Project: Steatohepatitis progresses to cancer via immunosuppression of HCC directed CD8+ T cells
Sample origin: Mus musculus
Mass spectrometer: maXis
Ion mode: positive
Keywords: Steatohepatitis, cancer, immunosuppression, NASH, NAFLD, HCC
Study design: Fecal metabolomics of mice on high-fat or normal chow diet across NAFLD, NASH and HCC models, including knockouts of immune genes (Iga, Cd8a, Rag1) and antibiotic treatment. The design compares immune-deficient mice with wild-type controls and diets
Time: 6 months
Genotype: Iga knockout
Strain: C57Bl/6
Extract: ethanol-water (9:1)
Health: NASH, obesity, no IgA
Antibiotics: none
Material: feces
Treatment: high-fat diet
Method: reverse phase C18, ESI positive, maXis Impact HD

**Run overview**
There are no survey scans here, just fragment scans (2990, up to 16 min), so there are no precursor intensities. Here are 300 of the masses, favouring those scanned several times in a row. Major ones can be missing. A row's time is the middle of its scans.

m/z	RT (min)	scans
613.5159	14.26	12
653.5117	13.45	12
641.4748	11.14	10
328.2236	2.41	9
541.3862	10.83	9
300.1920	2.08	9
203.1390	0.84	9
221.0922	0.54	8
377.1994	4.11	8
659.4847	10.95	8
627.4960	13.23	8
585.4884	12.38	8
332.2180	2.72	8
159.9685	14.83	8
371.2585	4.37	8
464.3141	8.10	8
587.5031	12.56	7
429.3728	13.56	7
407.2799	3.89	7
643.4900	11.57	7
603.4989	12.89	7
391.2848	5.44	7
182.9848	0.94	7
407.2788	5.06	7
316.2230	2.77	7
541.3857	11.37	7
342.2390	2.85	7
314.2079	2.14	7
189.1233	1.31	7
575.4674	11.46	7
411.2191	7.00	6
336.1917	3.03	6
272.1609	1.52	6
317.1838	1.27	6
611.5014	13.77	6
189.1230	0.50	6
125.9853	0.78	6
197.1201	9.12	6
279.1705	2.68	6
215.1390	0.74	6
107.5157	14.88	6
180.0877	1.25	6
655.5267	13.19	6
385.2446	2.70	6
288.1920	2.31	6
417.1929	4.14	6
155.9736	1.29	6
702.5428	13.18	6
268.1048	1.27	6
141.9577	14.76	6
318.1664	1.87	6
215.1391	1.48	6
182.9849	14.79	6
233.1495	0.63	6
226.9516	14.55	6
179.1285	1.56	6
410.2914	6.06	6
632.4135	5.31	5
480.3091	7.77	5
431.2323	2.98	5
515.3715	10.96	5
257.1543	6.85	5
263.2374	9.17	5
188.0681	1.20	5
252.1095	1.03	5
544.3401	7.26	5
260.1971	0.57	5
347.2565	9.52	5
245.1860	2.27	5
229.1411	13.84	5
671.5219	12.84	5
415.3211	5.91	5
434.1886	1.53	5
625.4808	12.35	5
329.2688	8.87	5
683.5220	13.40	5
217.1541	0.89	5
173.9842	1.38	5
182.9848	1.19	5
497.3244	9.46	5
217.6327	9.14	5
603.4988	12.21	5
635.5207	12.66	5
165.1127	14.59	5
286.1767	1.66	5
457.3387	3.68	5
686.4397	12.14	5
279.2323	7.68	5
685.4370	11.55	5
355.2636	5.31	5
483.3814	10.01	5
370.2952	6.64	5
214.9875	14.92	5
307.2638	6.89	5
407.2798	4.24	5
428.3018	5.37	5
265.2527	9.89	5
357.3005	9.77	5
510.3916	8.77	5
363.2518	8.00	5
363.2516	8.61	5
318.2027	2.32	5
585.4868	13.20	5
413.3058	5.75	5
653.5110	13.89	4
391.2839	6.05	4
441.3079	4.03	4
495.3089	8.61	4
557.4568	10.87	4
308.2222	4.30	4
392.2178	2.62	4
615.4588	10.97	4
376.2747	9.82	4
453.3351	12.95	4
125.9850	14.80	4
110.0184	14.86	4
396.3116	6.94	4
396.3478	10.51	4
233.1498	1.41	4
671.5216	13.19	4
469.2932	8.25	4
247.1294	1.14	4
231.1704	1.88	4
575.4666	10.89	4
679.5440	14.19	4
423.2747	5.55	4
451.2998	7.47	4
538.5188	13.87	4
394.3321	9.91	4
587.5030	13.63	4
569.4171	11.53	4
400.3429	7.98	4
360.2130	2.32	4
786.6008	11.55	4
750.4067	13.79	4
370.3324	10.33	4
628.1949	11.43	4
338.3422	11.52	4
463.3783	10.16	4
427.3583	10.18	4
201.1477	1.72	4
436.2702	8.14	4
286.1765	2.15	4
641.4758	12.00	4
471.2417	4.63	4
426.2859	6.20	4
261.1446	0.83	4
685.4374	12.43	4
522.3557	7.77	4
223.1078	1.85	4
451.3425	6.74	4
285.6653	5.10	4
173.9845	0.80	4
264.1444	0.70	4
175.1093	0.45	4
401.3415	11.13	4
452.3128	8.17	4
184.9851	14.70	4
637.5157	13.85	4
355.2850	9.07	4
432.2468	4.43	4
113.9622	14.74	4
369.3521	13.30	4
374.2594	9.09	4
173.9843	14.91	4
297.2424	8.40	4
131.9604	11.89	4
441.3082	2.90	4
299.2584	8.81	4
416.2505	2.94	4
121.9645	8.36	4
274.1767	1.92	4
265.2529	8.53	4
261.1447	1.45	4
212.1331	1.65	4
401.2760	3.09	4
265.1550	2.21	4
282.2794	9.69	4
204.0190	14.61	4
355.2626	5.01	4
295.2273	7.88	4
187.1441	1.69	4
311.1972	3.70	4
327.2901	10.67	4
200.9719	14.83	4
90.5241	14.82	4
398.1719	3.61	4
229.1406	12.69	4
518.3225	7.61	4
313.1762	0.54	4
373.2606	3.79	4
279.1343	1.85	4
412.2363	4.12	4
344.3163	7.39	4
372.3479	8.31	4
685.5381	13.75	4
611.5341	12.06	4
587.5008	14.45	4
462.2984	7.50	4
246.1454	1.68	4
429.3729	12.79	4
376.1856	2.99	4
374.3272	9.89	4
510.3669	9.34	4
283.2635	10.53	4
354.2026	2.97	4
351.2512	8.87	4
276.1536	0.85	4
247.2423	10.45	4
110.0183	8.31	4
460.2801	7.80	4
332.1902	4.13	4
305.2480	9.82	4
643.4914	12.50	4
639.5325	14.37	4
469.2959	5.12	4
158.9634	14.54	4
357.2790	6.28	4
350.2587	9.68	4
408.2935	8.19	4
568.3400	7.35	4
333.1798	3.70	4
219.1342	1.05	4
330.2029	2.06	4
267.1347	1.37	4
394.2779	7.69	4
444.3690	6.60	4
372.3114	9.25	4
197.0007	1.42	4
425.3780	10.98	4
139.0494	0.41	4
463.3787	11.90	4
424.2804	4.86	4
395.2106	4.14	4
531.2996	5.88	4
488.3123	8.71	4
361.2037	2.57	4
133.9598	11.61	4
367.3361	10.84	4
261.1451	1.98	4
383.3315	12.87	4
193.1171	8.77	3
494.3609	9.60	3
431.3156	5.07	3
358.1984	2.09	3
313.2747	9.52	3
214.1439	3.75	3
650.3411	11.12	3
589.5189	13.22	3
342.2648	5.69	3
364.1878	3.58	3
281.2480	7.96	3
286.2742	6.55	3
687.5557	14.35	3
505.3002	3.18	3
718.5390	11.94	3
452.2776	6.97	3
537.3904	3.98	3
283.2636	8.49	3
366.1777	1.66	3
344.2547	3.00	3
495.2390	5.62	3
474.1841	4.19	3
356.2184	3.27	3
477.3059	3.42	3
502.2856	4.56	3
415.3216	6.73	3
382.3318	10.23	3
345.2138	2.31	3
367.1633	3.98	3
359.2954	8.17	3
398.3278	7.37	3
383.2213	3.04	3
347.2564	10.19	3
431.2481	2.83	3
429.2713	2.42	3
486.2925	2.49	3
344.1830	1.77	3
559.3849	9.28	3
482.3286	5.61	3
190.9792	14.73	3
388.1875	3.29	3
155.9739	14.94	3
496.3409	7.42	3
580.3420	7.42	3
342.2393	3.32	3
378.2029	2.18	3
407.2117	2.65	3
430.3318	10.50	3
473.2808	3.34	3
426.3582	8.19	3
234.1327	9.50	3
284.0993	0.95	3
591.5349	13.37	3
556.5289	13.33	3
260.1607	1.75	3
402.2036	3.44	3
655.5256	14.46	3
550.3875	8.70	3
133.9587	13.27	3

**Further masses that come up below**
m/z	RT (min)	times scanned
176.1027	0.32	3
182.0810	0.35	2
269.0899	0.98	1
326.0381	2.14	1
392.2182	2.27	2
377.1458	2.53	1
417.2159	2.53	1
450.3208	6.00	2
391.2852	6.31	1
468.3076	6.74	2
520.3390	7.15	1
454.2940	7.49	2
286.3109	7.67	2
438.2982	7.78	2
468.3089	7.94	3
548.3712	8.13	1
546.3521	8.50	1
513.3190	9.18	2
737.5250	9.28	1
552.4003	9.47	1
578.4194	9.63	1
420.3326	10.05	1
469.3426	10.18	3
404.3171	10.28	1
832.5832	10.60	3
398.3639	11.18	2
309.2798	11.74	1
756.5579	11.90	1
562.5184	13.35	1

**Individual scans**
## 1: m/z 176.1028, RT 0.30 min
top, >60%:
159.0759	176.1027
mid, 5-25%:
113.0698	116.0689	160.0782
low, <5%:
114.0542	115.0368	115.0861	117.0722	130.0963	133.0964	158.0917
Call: C6H13N3O3, seen as [M+H]+. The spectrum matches Citrulline, NC(=O)NCCCC(N)C(=O)O (MSI level 2). Class: Carboxylic acids and derivatives.
Fragment ions: 176.1027 = C6H14N3O3+ precursor; 159.0759 = C6H11N2O3+ (loss of NH3); 133.0964 = C5H13N2O2+ (loss of HNCO); 130.0963 = C5H12N3O+ (loss of CH2O2); 115.0861 = C5H11N2O+ (loss of CH3NO2); 114.0542 = C5H8NO2+ (loss of CH6N2O); 113.0698 = C5H9N2O+ (loss of CH5NO2)

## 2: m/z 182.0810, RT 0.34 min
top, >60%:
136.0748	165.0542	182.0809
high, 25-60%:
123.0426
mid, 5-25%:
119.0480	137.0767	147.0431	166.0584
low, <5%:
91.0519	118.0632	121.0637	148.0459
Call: Level 2: Tyrosine | C9H11NO3 | [M+H]+ | NC(Cc1ccc(O)cc1)C(=O)O. Compound class: Carboxylic acids and derivatives.
Fragment ions: 182.0809 = C9H12NO3+ precursor; 165.0542 = C9H9O3+ (loss of NH3); 147.0431 = C9H7O2+ (loss of H2O + NH3); 136.0748 = C8H10NO+ (loss of CH2O2); 119.0480 = C8H7O+ (loss of CH5NO2)

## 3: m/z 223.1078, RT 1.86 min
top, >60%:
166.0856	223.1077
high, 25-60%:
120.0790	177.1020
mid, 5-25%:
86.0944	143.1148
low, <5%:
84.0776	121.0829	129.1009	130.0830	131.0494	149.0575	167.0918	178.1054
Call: Neutral formula C11H14N2O3 ([M+H]+); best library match Glycyl-L-phenylalanine, SMILES NCC(=O)NC(Cc1ccccc1)C(=O)O. Belongs to Organic acids and derivatives / Carboxylic acids and derivatives.
Fragment ions: 223.1077 = C11H15N2O3+ precursor; 177.1020 = C10H13N2O+ (loss of CH2O2); 166.0856 = C9H12NO2+ (piece *NC(Cc1ccccc1)C(=O)O); 131.0494 = C9H7O+ (loss of C2H8N2O2)

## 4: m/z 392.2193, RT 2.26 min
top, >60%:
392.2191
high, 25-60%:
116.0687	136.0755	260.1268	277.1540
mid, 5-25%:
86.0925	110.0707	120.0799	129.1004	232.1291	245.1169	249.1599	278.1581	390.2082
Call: [M+H]+ of C20H29N3O5; a weak lead is Leu-Tyr-Pro, CC(C)CC(N)C(=O)NC(Cc1ccc(O)cc1)C(=O)N1CCCC1C(=O)O or something close to it. Class: Carboxylic acids and derivatives.
Possible structures for C20H29N3O5 [M+H]+ (probability): 8% Leu-Tyr-Pro, CC(C)CC(N)C(=O)NC(Cc1ccc(O)cc1)C(=O)N1CCCC1C(=O)O; 5% Ile-Tyr-Pro, CCC(C)C(N)C(=O)NC(Cc1ccc(O)cc1)C(=O)N1CCCC1C(=O)O; 4% Tyr-Ile-Pro, CCC(C)C(NC(=O)C(N)Cc1ccc(O)cc1)C(=O)N1CCCC1C(=O)O; 4% Tyr-Leu-Pro, CC(C)CC(NC(=O)C(N)Cc1ccc(O)cc1)C(=O)N1CCCC1C(=O)O; 3% NCCCCCC(=O)NC(Cc1ccc(O)cc1)C(=O)N1CCCC1C(=O)O (in silico); 76% none of these
Fragment ions: 392.2191 = C20H30N3O5+ precursor; 277.1540 = C15H21N2O3+ (loss of C5H9NO2); 260.1268 = C15H18NO3+ (loss of C5H12N2O2); 249.1599 = C14H21N2O2+ (loss of C6H9NO3); 245.1169 = C15H17O3+ (loss of C5H13N3O2); 232.1291 = C9H18N3O4+ (loss of C11H12O); 136.0755 = C8H10NO+; 120.0799 = C8H10N+; 110.0707 = C5H8N3+

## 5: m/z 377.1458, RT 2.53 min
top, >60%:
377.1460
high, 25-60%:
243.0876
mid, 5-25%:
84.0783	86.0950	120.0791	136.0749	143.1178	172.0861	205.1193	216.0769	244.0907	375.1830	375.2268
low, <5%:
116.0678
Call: [M+H]+ of C17H20N4O6; best candidate, uncertain: Riboflavin, Cc1cc2nc3c(=O)[nH]c(=O)nc-3n(CC(O)C(O)C(O)CO)c2cc1C. Class: Pteridines and derivatives.
Possible structures for C17H20N4O6 [M+H]+ (probability): 58% Riboflavin, Cc1cc2nc3c(=O)[nH]c(=O)nc-3n(CC(O)C(O)C(O)CO)c2cc1C; 7% Cc1ccc2c(nc3c(=O)[nH]c(=O)nc-3n2CC(O)C(O)C(O)CO)c1C; 35% none of these
Fragment ions: 377.1460 = C17H21N4O6+ precursor; 243.0876 = C12H11N4O2+ (loss of C5H10O4); 216.0769 = C11H10N3O2+ (loss of C6H11NO4); 172.0861 = C10H10N3+; 143.1178 = C7H15N2O+; 136.0749 = C8H10NO+

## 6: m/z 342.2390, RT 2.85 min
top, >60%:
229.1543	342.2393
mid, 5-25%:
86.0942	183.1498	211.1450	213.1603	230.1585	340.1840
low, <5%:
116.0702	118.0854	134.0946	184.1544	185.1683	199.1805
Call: Likely diprotin A, CCC(C)C(N)C(=O)N1CCCC1C(=O)NC(C(=O)O)C(C)CC or a close isomer (C17H31N3O4, [M+H]+). Class: Carboxylic acids and derivatives. This scan alone may not settle the call.
Possible structures for C17H31N3O4 [M+H]+ (probability): 29% diprotin A, CCC(C)C(N)C(=O)N1CCCC1C(=O)NC(C(=O)O)C(C)CC; 6% Leu-Pro-Ile, CCC(C)C(NC(=O)C1CCCN1C(=O)C(N)CC(C)C)C(=O)O; 3% Ile-Pro-Leu, CCC(C)C(N)C(=O)N1CCCC1C(=O)NC(CC(C)C)C(=O)O; 3% Leu-Pro-Leu, CC(C)CC(N)C(=O)N1CCCC1C(=O)NC(CC(C)C)C(=O)O; 59% none of these
Fragment ions: 342.2393 = C17H32N3O4+ precursor; 229.1543 = C11H21N2O3+ (loss of C6H11NO); 199.1805 = C11H23N2O+ (loss of C6H9NO3); 118.0854 = C5H12NO2+; 116.0702 = C5H10NO2+

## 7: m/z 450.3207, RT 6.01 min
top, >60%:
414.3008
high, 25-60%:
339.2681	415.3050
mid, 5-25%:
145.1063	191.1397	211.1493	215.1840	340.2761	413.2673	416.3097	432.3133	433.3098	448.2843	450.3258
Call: [M+H]+ of C26H43NO5; best candidate, uncertain: glycodeoxycholic acid, CC(CCC(=O)NCC(=O)O)C1CCC2C3CCC4CC(O)CCC4(C)C3CC(O)C12C.
Possible structures for C26H43NO5 [M+H]+ (probability): 58% glycodeoxycholic acid, CC(CCC(=O)NCC(=O)O)C1CCC2C3CCC4CC(O)CCC4(C)C3CC(O)C12C; 7% Glycohyodeoxycholic acid, CC(CCC(=O)NCC(=O)O)C1CCC2C3CC(O)C4CC(O)CCC4(C)C3CCC12C; 4% CC(CCC(=O)NCC(=O)O)C1CCC2C3C(O)CC4C(O)CCCC4(C)C3CCC12C; 31% none of these
Fragment ions: 414.3008 = C26H40NO3+ (loss of 2 H2O); 339.2681 = C24H35O+

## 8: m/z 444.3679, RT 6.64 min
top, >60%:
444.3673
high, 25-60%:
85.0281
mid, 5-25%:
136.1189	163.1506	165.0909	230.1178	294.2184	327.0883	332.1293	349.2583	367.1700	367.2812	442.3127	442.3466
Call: Level 3: CAR 18:0;O | C25H49NO5 | [M+H]+.
Fragment ions: 444.3673 = C25H50NO5+ precursor; 165.0909 = C10H13O2+; 85.0281 = C4H5O2+

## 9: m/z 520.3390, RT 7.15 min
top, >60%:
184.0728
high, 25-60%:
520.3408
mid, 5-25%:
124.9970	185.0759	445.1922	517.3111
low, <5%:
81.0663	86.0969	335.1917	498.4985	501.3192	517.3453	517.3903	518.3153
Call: Tentatively the lipid LPC 18:2 (C26H50NO7P, [M+H]+). This scan alone may not settle the call.
Fragment ions: 520.3408 = C26H51NO7P+ precursor; 184.0728 = C5H15NO4P+

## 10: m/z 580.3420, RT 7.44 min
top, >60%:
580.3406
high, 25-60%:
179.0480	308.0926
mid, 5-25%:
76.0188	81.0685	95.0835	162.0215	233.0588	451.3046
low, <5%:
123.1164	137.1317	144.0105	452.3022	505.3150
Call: [M+H]+ of C30H49N3O6S; a weak lead is CC(C)=CCCC(C)=CCCC(C)=CCCC(C)=CCSCC(NC(=O)CCC(N)C(=O)O)C(=O)NCC(=O)O or something close to it.
Fragment ions: 580.3406 = C30H50N3O6S+ precursor; 452.3022 = C22H46NO6S+ (loss of C8H4N2); 451.3046 = C26H43O6+ (loss of C4H7N3S); 162.0215 = C5H8NO3S+; 144.0105 = C5H6NO2S+; 137.1317 = C10H17+; 123.1164 = C9H15+

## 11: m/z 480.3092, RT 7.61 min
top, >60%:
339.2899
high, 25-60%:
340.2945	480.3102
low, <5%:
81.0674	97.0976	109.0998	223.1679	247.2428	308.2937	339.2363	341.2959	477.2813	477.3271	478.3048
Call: LPE 18:1, C23H46NO7P, [M+H]+; lysophosphatidylethanolamine by its class-specific fragments.
Fragment ions: 480.3102 = C23H47NO7P+ precursor; 339.2899 = C21H39O3+ (loss of C2H8NO4P)

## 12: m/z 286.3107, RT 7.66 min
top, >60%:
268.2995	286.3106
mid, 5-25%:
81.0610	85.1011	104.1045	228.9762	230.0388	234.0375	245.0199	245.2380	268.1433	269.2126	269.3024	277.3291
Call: Tentatively the lipid SPB 18:0;O (C18H39NO, [M+H]+).
Fragment ions: 286.3106 = C18H40NO+ precursor; 268.2995 = C18H38N+ (loss of H2O); 85.1011 = C6H13+

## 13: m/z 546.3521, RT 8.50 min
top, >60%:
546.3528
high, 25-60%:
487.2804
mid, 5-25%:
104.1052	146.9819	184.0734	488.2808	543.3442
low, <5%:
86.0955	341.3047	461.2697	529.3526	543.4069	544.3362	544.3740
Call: Probably LPC 18:0, C26H54NO7P, as [M+Na]+.
Fragment ions: 546.3528 = C26H54NNaO7P+ precursor; 487.2804 = C23H45NaO7P+ (loss of C3H9N); 341.3047 = C21H41O3+; 146.9819 = C2H5NaO4P+; 86.0955 = C5H12N+

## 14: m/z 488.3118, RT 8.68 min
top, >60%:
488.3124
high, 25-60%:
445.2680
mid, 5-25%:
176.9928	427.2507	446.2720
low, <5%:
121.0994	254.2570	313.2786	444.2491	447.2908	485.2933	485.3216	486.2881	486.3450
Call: Tentatively the lipid LPE O-18:1 (C23H48NO6P, [M+Na]+).
Fragment ions: 488.3124 = C23H48NNaO6P+ precursor; 445.2680 = C21H43NaO6P+ (loss of C2H5N); 444.2491 = C20H40NNaO6P+ (loss of C3H8); 176.9928 = C3H7NaO5P+

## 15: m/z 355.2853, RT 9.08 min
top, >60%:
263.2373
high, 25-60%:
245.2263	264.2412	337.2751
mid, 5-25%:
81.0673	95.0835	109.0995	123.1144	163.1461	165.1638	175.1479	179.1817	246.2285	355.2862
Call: MG 18:2, C21H38O4, [M+H]+ (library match). Double-bond position and branching are not determined.
Fragment ions: 355.2862 = C21H39O4+ precursor; 263.2373 = C18H31O+ (loss of C3H8O3); 245.2263 = C18H29+; 175.1479 = C13H19+; 165.1638 = C12H21+ (loss of C9H18O4)

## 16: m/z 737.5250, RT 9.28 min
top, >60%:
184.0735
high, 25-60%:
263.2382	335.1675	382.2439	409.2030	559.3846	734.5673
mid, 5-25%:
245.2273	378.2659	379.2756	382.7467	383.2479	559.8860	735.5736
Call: Tentatively the lipid SM 36:6;O3 (C41H73N2O7P, [M+H]+).
Fragment ions: 559.3846 = C29H56N2O6P+ (loss of C12H18O); 184.0735 = C5H15NO4P+

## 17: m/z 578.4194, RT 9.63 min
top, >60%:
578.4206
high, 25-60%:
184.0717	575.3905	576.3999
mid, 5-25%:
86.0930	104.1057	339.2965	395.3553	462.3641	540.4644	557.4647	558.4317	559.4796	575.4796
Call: Level 3: LPC 22:1 | C30H60NO7P | [M+H]+.
Fragment ions: 578.4206 = C30H61NO7P+ precursor; 395.3553 = C28H45N+•; 104.1057 = C5H14NO+

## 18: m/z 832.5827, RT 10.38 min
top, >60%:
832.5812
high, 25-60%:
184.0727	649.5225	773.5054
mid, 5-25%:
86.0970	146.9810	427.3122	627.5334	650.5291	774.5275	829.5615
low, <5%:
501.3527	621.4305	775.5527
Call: Probably PC 38:4, C46H84NO8P, as [M+Na]+.
Fragment ions: 832.5812 = C46H84NNaO8P+ precursor; 773.5054 = C43H75NaO8P+ (loss of C3H9N); 146.9810 = C2H5NaO4P+; 86.0970 = C5H12N+

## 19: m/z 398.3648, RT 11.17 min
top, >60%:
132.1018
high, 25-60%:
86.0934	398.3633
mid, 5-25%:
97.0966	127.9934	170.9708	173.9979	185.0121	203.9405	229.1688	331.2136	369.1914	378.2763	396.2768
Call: [M+H]+ of C24H47NO3; a weak lead is 4-methyl-2-(octadecanoylamino)pentanoic acid, CCCCCCCCCCCCCCCCCC(=O)NC(CC(C)C)C(=O)O or something close to it. This scan alone may not settle the call.
Possible structures for C24H47NO3 [M+H]+ (probability): 29% 4-methyl-2-(octadecanoylamino)pentanoic acid, CCCCCCCCCCCCCCCCCC(=O)NC(CC(C)C)C(=O)O; 9% 2-(octadecanoylamino)hexanoic acid, CCCCCCCCCCCCCCCCCC(=O)NC(CCCC)C(=O)O; 62% none of these
Fragment ions: 398.3633 = C24H48NO3+ precursor; 132.1018 = C6H14NO2+

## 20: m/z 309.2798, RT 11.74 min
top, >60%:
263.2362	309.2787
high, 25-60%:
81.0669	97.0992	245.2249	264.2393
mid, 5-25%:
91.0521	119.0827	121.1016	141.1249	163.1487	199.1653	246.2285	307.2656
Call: Probably FA 18:2 ethyl ester, C20H36O2, as [M+H]+.

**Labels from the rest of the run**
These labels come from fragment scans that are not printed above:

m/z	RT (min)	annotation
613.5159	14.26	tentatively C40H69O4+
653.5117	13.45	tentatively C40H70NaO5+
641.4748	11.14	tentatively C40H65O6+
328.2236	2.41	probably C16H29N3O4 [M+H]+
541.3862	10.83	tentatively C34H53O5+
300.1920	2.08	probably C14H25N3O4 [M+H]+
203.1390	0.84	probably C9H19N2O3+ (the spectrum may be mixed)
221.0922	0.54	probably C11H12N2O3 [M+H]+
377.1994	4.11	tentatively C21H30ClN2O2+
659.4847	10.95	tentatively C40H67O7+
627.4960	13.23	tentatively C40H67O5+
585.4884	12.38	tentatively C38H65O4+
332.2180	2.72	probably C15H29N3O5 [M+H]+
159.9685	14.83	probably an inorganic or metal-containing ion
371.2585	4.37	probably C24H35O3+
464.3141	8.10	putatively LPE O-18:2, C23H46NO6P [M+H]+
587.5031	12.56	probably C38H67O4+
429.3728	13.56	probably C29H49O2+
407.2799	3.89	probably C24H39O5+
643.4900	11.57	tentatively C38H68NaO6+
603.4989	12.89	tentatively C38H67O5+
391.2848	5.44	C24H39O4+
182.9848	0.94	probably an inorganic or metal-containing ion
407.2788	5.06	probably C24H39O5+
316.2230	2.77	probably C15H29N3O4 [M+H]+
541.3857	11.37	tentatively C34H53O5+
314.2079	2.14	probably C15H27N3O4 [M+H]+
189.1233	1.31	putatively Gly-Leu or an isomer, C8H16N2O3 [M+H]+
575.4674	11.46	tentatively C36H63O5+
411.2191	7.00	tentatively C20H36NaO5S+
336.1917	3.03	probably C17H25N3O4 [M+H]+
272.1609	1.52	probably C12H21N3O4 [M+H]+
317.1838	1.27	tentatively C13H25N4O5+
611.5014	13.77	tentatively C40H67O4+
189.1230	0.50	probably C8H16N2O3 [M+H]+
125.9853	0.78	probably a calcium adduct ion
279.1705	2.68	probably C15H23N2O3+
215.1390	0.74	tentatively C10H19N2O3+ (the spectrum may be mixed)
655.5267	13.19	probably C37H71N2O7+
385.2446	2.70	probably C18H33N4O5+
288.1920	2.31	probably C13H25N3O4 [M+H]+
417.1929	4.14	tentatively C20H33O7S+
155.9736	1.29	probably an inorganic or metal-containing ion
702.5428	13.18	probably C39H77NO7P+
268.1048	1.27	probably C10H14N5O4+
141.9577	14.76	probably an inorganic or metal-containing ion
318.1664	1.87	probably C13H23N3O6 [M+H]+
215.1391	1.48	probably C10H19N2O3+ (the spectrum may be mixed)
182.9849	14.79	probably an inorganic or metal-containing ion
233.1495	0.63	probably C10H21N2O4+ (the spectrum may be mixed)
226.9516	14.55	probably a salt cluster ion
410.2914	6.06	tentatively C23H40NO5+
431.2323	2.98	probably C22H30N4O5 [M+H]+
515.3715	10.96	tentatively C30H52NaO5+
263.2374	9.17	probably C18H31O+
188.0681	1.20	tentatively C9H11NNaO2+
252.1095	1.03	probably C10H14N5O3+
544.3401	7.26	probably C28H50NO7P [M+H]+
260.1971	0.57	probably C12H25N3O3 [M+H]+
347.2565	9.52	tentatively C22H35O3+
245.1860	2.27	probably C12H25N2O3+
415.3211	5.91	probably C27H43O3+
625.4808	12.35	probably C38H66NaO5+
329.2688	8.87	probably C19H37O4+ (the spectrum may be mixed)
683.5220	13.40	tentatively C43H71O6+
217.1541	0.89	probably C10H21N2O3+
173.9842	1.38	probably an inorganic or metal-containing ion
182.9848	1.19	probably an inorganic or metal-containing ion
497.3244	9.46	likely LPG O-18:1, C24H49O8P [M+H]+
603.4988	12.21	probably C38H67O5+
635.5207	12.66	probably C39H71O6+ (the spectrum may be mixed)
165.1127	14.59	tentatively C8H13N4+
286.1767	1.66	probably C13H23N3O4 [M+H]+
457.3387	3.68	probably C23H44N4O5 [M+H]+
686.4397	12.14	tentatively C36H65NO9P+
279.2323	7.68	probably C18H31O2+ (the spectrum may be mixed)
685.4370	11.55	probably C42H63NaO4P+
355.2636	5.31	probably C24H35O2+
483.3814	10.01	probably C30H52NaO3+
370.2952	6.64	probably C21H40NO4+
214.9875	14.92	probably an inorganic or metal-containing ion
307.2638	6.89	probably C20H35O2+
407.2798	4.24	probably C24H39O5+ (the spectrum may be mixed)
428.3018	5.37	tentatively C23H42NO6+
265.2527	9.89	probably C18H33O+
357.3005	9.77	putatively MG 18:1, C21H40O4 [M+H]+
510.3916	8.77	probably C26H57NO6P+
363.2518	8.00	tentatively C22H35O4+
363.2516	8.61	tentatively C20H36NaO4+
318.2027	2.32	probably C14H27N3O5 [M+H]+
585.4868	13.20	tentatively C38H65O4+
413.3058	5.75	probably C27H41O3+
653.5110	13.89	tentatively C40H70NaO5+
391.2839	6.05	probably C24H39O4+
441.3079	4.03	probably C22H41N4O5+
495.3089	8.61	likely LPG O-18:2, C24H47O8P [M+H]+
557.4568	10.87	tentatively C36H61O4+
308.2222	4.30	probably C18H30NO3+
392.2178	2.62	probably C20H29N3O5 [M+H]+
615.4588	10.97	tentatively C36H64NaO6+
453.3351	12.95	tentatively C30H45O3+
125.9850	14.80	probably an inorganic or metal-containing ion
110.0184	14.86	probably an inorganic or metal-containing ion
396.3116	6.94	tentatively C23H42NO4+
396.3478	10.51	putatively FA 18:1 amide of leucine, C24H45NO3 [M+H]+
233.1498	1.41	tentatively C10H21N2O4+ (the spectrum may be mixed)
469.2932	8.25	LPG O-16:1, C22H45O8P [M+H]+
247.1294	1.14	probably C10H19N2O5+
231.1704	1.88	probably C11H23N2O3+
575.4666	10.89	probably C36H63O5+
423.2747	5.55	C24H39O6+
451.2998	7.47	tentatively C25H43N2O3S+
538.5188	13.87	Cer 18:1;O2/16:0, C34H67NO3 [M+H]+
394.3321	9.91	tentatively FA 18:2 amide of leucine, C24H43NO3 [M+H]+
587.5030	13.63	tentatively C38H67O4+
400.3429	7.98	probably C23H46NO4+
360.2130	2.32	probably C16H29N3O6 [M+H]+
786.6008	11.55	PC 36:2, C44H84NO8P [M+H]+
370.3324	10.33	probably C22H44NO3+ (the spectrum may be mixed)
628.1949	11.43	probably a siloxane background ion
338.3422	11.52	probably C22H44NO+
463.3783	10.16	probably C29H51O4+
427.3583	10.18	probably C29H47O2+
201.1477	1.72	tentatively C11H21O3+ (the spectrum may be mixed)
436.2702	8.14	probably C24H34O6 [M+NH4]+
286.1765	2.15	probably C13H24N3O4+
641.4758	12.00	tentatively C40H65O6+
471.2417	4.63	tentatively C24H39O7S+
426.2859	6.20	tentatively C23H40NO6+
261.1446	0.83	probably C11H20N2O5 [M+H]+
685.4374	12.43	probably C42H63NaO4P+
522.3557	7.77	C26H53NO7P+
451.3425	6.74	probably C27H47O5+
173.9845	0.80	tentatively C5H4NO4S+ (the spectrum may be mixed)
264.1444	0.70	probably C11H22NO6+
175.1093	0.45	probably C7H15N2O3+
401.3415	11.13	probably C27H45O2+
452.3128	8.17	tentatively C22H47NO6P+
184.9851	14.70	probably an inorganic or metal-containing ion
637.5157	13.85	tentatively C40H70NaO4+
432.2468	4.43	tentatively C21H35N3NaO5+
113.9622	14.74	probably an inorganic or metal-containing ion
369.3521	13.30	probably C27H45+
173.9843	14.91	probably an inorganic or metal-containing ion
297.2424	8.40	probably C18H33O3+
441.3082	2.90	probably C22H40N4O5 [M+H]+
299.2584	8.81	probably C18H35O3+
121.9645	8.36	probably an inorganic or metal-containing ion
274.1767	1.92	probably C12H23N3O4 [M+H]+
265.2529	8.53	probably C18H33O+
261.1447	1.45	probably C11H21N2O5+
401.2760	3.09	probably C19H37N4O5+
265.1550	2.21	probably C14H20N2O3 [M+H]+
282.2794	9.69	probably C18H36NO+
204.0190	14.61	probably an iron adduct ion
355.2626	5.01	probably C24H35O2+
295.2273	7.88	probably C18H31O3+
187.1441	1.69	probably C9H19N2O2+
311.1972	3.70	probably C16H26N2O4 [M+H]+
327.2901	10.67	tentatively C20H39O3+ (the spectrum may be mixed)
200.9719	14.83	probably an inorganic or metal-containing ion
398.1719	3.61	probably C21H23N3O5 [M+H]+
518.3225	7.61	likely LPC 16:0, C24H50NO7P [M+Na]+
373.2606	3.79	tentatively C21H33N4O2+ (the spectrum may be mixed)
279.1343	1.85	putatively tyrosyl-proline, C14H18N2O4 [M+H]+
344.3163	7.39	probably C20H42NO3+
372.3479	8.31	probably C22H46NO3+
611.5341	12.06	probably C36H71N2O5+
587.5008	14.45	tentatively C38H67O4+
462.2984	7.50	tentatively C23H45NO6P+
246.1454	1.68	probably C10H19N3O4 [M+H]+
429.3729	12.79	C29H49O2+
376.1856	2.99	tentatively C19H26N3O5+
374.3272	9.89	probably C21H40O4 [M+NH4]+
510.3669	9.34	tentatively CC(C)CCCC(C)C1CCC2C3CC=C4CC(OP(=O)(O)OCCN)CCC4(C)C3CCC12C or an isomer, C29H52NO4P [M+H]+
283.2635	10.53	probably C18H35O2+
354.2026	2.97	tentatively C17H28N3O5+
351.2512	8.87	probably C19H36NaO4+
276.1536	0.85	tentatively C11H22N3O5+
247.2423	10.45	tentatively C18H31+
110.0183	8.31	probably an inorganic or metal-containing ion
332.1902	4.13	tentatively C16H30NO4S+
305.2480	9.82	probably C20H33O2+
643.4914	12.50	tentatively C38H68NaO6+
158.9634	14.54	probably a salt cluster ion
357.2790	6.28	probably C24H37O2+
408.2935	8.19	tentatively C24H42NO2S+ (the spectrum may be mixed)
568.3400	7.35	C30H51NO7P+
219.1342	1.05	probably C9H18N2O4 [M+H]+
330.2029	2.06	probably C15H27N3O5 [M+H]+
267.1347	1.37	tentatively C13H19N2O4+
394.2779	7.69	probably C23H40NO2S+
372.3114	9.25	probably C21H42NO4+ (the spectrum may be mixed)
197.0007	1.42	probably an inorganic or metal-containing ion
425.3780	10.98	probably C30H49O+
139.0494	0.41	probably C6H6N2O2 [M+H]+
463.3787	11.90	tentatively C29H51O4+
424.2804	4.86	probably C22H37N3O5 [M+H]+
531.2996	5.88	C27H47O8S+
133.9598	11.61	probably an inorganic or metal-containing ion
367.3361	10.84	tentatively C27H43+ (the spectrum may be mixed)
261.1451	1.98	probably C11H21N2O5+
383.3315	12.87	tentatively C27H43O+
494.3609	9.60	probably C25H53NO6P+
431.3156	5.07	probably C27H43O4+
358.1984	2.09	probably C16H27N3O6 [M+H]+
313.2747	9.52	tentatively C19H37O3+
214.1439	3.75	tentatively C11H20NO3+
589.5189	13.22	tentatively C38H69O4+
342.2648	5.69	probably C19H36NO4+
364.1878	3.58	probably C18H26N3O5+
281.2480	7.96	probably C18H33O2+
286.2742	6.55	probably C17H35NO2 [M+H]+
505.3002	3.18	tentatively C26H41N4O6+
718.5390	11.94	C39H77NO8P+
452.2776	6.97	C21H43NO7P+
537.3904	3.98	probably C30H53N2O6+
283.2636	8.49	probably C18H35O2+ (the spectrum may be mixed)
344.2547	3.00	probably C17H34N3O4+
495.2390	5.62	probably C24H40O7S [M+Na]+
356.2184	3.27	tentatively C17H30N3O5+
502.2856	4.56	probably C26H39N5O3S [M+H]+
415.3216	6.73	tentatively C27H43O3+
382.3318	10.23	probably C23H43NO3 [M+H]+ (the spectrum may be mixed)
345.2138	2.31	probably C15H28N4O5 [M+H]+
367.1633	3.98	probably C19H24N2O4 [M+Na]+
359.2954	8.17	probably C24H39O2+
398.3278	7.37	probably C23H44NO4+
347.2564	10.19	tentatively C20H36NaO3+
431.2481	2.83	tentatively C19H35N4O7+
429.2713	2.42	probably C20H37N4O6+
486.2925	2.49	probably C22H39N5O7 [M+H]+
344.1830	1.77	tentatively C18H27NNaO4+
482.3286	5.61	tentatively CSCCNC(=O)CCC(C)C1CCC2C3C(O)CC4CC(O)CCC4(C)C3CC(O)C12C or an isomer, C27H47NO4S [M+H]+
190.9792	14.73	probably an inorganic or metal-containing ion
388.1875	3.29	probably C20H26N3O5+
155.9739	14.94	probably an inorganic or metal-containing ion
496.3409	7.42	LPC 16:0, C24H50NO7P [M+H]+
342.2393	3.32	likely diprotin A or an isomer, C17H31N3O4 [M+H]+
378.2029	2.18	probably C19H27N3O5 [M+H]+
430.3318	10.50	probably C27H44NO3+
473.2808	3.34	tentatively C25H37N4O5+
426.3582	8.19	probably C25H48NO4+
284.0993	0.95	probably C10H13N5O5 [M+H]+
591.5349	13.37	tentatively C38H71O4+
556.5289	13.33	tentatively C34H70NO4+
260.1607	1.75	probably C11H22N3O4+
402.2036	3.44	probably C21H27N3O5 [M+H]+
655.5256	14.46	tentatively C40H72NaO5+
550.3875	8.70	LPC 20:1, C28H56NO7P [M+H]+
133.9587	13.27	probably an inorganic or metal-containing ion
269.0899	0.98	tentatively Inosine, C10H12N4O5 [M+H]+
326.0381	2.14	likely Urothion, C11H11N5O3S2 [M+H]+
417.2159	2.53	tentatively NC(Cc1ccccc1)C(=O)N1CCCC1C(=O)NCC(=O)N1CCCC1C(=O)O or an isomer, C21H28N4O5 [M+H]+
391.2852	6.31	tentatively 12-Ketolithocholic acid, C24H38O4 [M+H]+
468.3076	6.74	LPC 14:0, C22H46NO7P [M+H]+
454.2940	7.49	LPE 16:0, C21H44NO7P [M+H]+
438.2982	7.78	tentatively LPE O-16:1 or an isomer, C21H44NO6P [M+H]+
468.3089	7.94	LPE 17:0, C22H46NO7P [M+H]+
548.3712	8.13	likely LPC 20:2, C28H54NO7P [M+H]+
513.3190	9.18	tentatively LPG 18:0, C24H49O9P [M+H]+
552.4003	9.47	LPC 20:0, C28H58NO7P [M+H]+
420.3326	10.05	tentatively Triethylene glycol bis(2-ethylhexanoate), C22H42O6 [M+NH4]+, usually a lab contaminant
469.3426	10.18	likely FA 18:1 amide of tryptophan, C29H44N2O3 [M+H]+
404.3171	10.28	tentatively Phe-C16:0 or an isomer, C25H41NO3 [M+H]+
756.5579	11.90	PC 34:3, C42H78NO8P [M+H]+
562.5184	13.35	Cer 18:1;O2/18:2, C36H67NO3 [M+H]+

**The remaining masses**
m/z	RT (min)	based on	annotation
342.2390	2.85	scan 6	likely diprotin A or an isomer, C17H31N3O4 [M+H]+
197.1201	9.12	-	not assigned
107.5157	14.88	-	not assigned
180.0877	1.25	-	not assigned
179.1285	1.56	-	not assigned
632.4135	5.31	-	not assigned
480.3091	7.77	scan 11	LPE 18:1, C23H46NO7P [M+H]+
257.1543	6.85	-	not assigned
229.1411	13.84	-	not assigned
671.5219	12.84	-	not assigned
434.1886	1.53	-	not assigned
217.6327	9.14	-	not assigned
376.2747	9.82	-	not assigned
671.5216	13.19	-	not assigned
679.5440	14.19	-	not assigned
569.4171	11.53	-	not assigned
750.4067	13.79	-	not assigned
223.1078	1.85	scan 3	putatively Glycyl-L-phenylalanine, C11H14N2O3 [M+H]+
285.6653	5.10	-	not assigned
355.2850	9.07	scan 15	putatively MG 18:2, C21H38O4 [M+H]+
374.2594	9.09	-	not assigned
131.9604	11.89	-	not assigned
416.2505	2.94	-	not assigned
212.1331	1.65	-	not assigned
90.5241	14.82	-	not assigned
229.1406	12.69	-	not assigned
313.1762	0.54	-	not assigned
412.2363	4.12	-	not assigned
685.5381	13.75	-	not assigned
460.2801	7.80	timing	probably [M+Na]+ of the molecule that gives 438.2982 (tentatively LPE O-16:1 or an isomer)
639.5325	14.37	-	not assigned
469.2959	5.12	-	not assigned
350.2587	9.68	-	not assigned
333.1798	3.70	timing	probably [M+Na]+ of the molecule that gives 311.1972 (C16H26N2O4)
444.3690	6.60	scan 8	CAR 18:0;O, C25H49NO5 [M+H]+
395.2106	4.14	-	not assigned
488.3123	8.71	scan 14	tentatively LPE O-18:1, C23H48NO6P [M+Na]+
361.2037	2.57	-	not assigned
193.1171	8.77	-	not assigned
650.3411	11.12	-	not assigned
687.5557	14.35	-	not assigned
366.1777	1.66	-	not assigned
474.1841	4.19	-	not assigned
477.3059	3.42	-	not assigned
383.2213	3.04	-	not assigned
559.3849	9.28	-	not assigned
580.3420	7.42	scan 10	tentatively CC(C)=CCCC(C)=CCCC(C)=CCCC(C)=CCSCC(NC(=O)CCC(N)C(=O)O)C(=O)NCC(=O)O or an isomer, C30H49N3O6S [M+H]+
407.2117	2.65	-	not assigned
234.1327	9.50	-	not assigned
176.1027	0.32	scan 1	putatively Citrulline, C6H13N3O3 [M+H]+
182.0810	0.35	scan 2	putatively Tyrosine, C9H11NO3 [M+H]+
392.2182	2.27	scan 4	tentatively Leu-Tyr-Pro or an isomer, C20H29N3O5 [M+H]+
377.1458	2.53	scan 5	tentatively Riboflavin, C17H20N4O6 [M+H]+
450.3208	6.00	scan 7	tentatively glycodeoxycholic acid, C26H43NO5 [M+H]+
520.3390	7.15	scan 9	tentatively LPC 18:2, C26H50NO7P [M+H]+
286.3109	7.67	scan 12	tentatively SPB 18:0;O, C18H39NO [M+H]+
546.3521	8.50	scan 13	likely LPC 18:0, C26H54NO7P [M+Na]+
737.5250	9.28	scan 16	tentatively SM 36:6;O3, C41H73N2O7P [M+H]+
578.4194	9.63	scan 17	LPC 22:1, C30H60NO7P [M+H]+
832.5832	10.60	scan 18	likely PC 38:4, C46H84NO8P [M+Na]+
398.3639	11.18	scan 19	tentatively 4-methyl-2-(octadecanoylamino)pentanoic acid or an isomer, C24H47NO3 [M+H]+
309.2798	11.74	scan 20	likely FA 18:2 ethyl ester, C20H36O2 [M+H]+

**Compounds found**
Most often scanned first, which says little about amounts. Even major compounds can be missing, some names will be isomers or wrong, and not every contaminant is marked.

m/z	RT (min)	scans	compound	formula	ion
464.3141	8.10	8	putatively LPE O-18:2	C23H46NO6P	[M+H]+
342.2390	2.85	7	likely diprotin A or an isomer	C17H31N3O4	[M+H]+
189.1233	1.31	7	putatively Gly-Leu or an isomer	C8H16N2O3	[M+H]+
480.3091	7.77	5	LPE 18:1	C23H46NO7P	[M+H]+
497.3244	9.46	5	likely LPG O-18:1	C24H49O8P	[M+H]+
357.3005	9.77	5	putatively MG 18:1	C21H40O4	[M+H]+
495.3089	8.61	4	likely LPG O-18:2	C24H47O8P	[M+H]+
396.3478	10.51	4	putatively FA 18:1 amide of leucine	C24H45NO3	[M+H]+
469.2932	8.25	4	LPG O-16:1	C22H45O8P	[M+H]+
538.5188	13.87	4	Cer 18:1;O2/16:0	C34H67NO3	[M+H]+
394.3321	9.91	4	tentatively FA 18:2 amide of leucine	C24H43NO3	[M+H]+
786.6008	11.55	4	PC 36:2	C44H84NO8P	[M+H]+
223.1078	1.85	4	putatively Glycyl-L-phenylalanine	C11H14N2O3	[M+H]+
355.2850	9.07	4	putatively MG 18:2	C21H38O4	[M+H]+
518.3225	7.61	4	likely LPC 16:0	C24H50NO7P	[M+Na]+
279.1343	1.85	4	putatively tyrosyl-proline	C14H18N2O4	[M+H]+
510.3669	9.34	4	tentatively CC(C)CCCC(C)C1CCC2C3CC=C4CC(OP(=O)(O)OCCN)CCC4(C)C3CCC12C or an isomer	C29H52NO4P	[M+H]+
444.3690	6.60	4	CAR 18:0;O	C25H49NO5	[M+H]+
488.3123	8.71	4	tentatively LPE O-18:1	C23H48NO6P	[M+Na]+
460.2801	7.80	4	tentatively LPE O-16:1 or an isomer	C21H44NO6P	probably [M+Na]+
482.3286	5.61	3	tentatively CSCCNC(=O)CCC(C)C1CCC2C3C(O)CC4CC(O)CCC4(C)C3CC(O)C12C or an isomer	C27H47NO4S	[M+H]+
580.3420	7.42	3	tentatively CC(C)=CCCC(C)=CCCC(C)=CCCC(C)=CCSCC(NC(=O)CCC(N)C(=O)O)C(=O)NCC(=O)O or an isomer	C30H49N3O6S	[M+H]+
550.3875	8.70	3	LPC 20:1	C28H56NO7P	[M+H]+
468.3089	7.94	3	LPE 17:0	C22H46NO7P	[M+H]+
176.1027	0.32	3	putatively Citrulline	C6H13N3O3	[M+H]+
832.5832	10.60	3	likely PC 38:4	C46H84NO8P	[M+Na]+
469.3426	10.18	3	likely FA 18:1 amide of tryptophan	C29H44N2O3	[M+H]+
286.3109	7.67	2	tentatively SPB 18:0;O	C18H39NO	[M+H]+
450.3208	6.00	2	tentatively glycodeoxycholic acid	C26H43NO5	[M+H]+
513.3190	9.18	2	tentatively LPG 18:0	C24H49O9P	[M+H]+
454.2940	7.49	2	LPE 16:0	C21H44NO7P	[M+H]+
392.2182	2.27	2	tentatively Leu-Tyr-Pro or an isomer	C20H29N3O5	[M+H]+
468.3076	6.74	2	LPC 14:0	C22H46NO7P	[M+H]+
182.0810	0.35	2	putatively Tyrosine	C9H11NO3	[M+H]+
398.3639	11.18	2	tentatively 4-methyl-2-(octadecanoylamino)pentanoic acid or an isomer	C24H47NO3	[M+H]+
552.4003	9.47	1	LPC 20:0	C28H58NO7P	[M+H]+
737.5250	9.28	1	tentatively SM 36:6;O3	C41H73N2O7P	[M+H]+
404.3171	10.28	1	tentatively Phe-C16:0 or an isomer	C25H41NO3	[M+H]+
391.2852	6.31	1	tentatively 12-Ketolithocholic acid	C24H38O4	[M+H]+
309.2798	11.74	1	likely FA 18:2 ethyl ester	C20H36O2	[M+H]+
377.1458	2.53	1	tentatively Riboflavin	C17H20N4O6	[M+H]+
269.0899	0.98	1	tentatively Inosine	C10H12N4O5	[M+H]+
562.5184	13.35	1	Cer 18:1;O2/18:2	C36H67NO3	[M+H]+
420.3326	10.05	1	tentatively Triethylene glycol bis(2-ethylhexanoate), usually a lab contaminant	C22H42O6	[M+NH4]+
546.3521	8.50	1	likely LPC 18:0	C26H54NO7P	[M+Na]+
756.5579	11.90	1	PC 34:3	C42H78NO8P	[M+H]+
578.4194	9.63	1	LPC 22:1	C30H60NO7P	[M+H]+
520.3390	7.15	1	tentatively LPC 18:2	C26H50NO7P	[M+H]+
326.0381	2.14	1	likely Urothion	C11H11N5O3S2	[M+H]+
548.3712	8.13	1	likely LPC 20:2	C28H54NO7P	[M+H]+
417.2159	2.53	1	tentatively NC(Cc1ccccc1)C(=O)N1CCCC1C(=O)NCC(=O)N1CCCC1C(=O)O or an isomer	C21H28N4O5	[M+H]+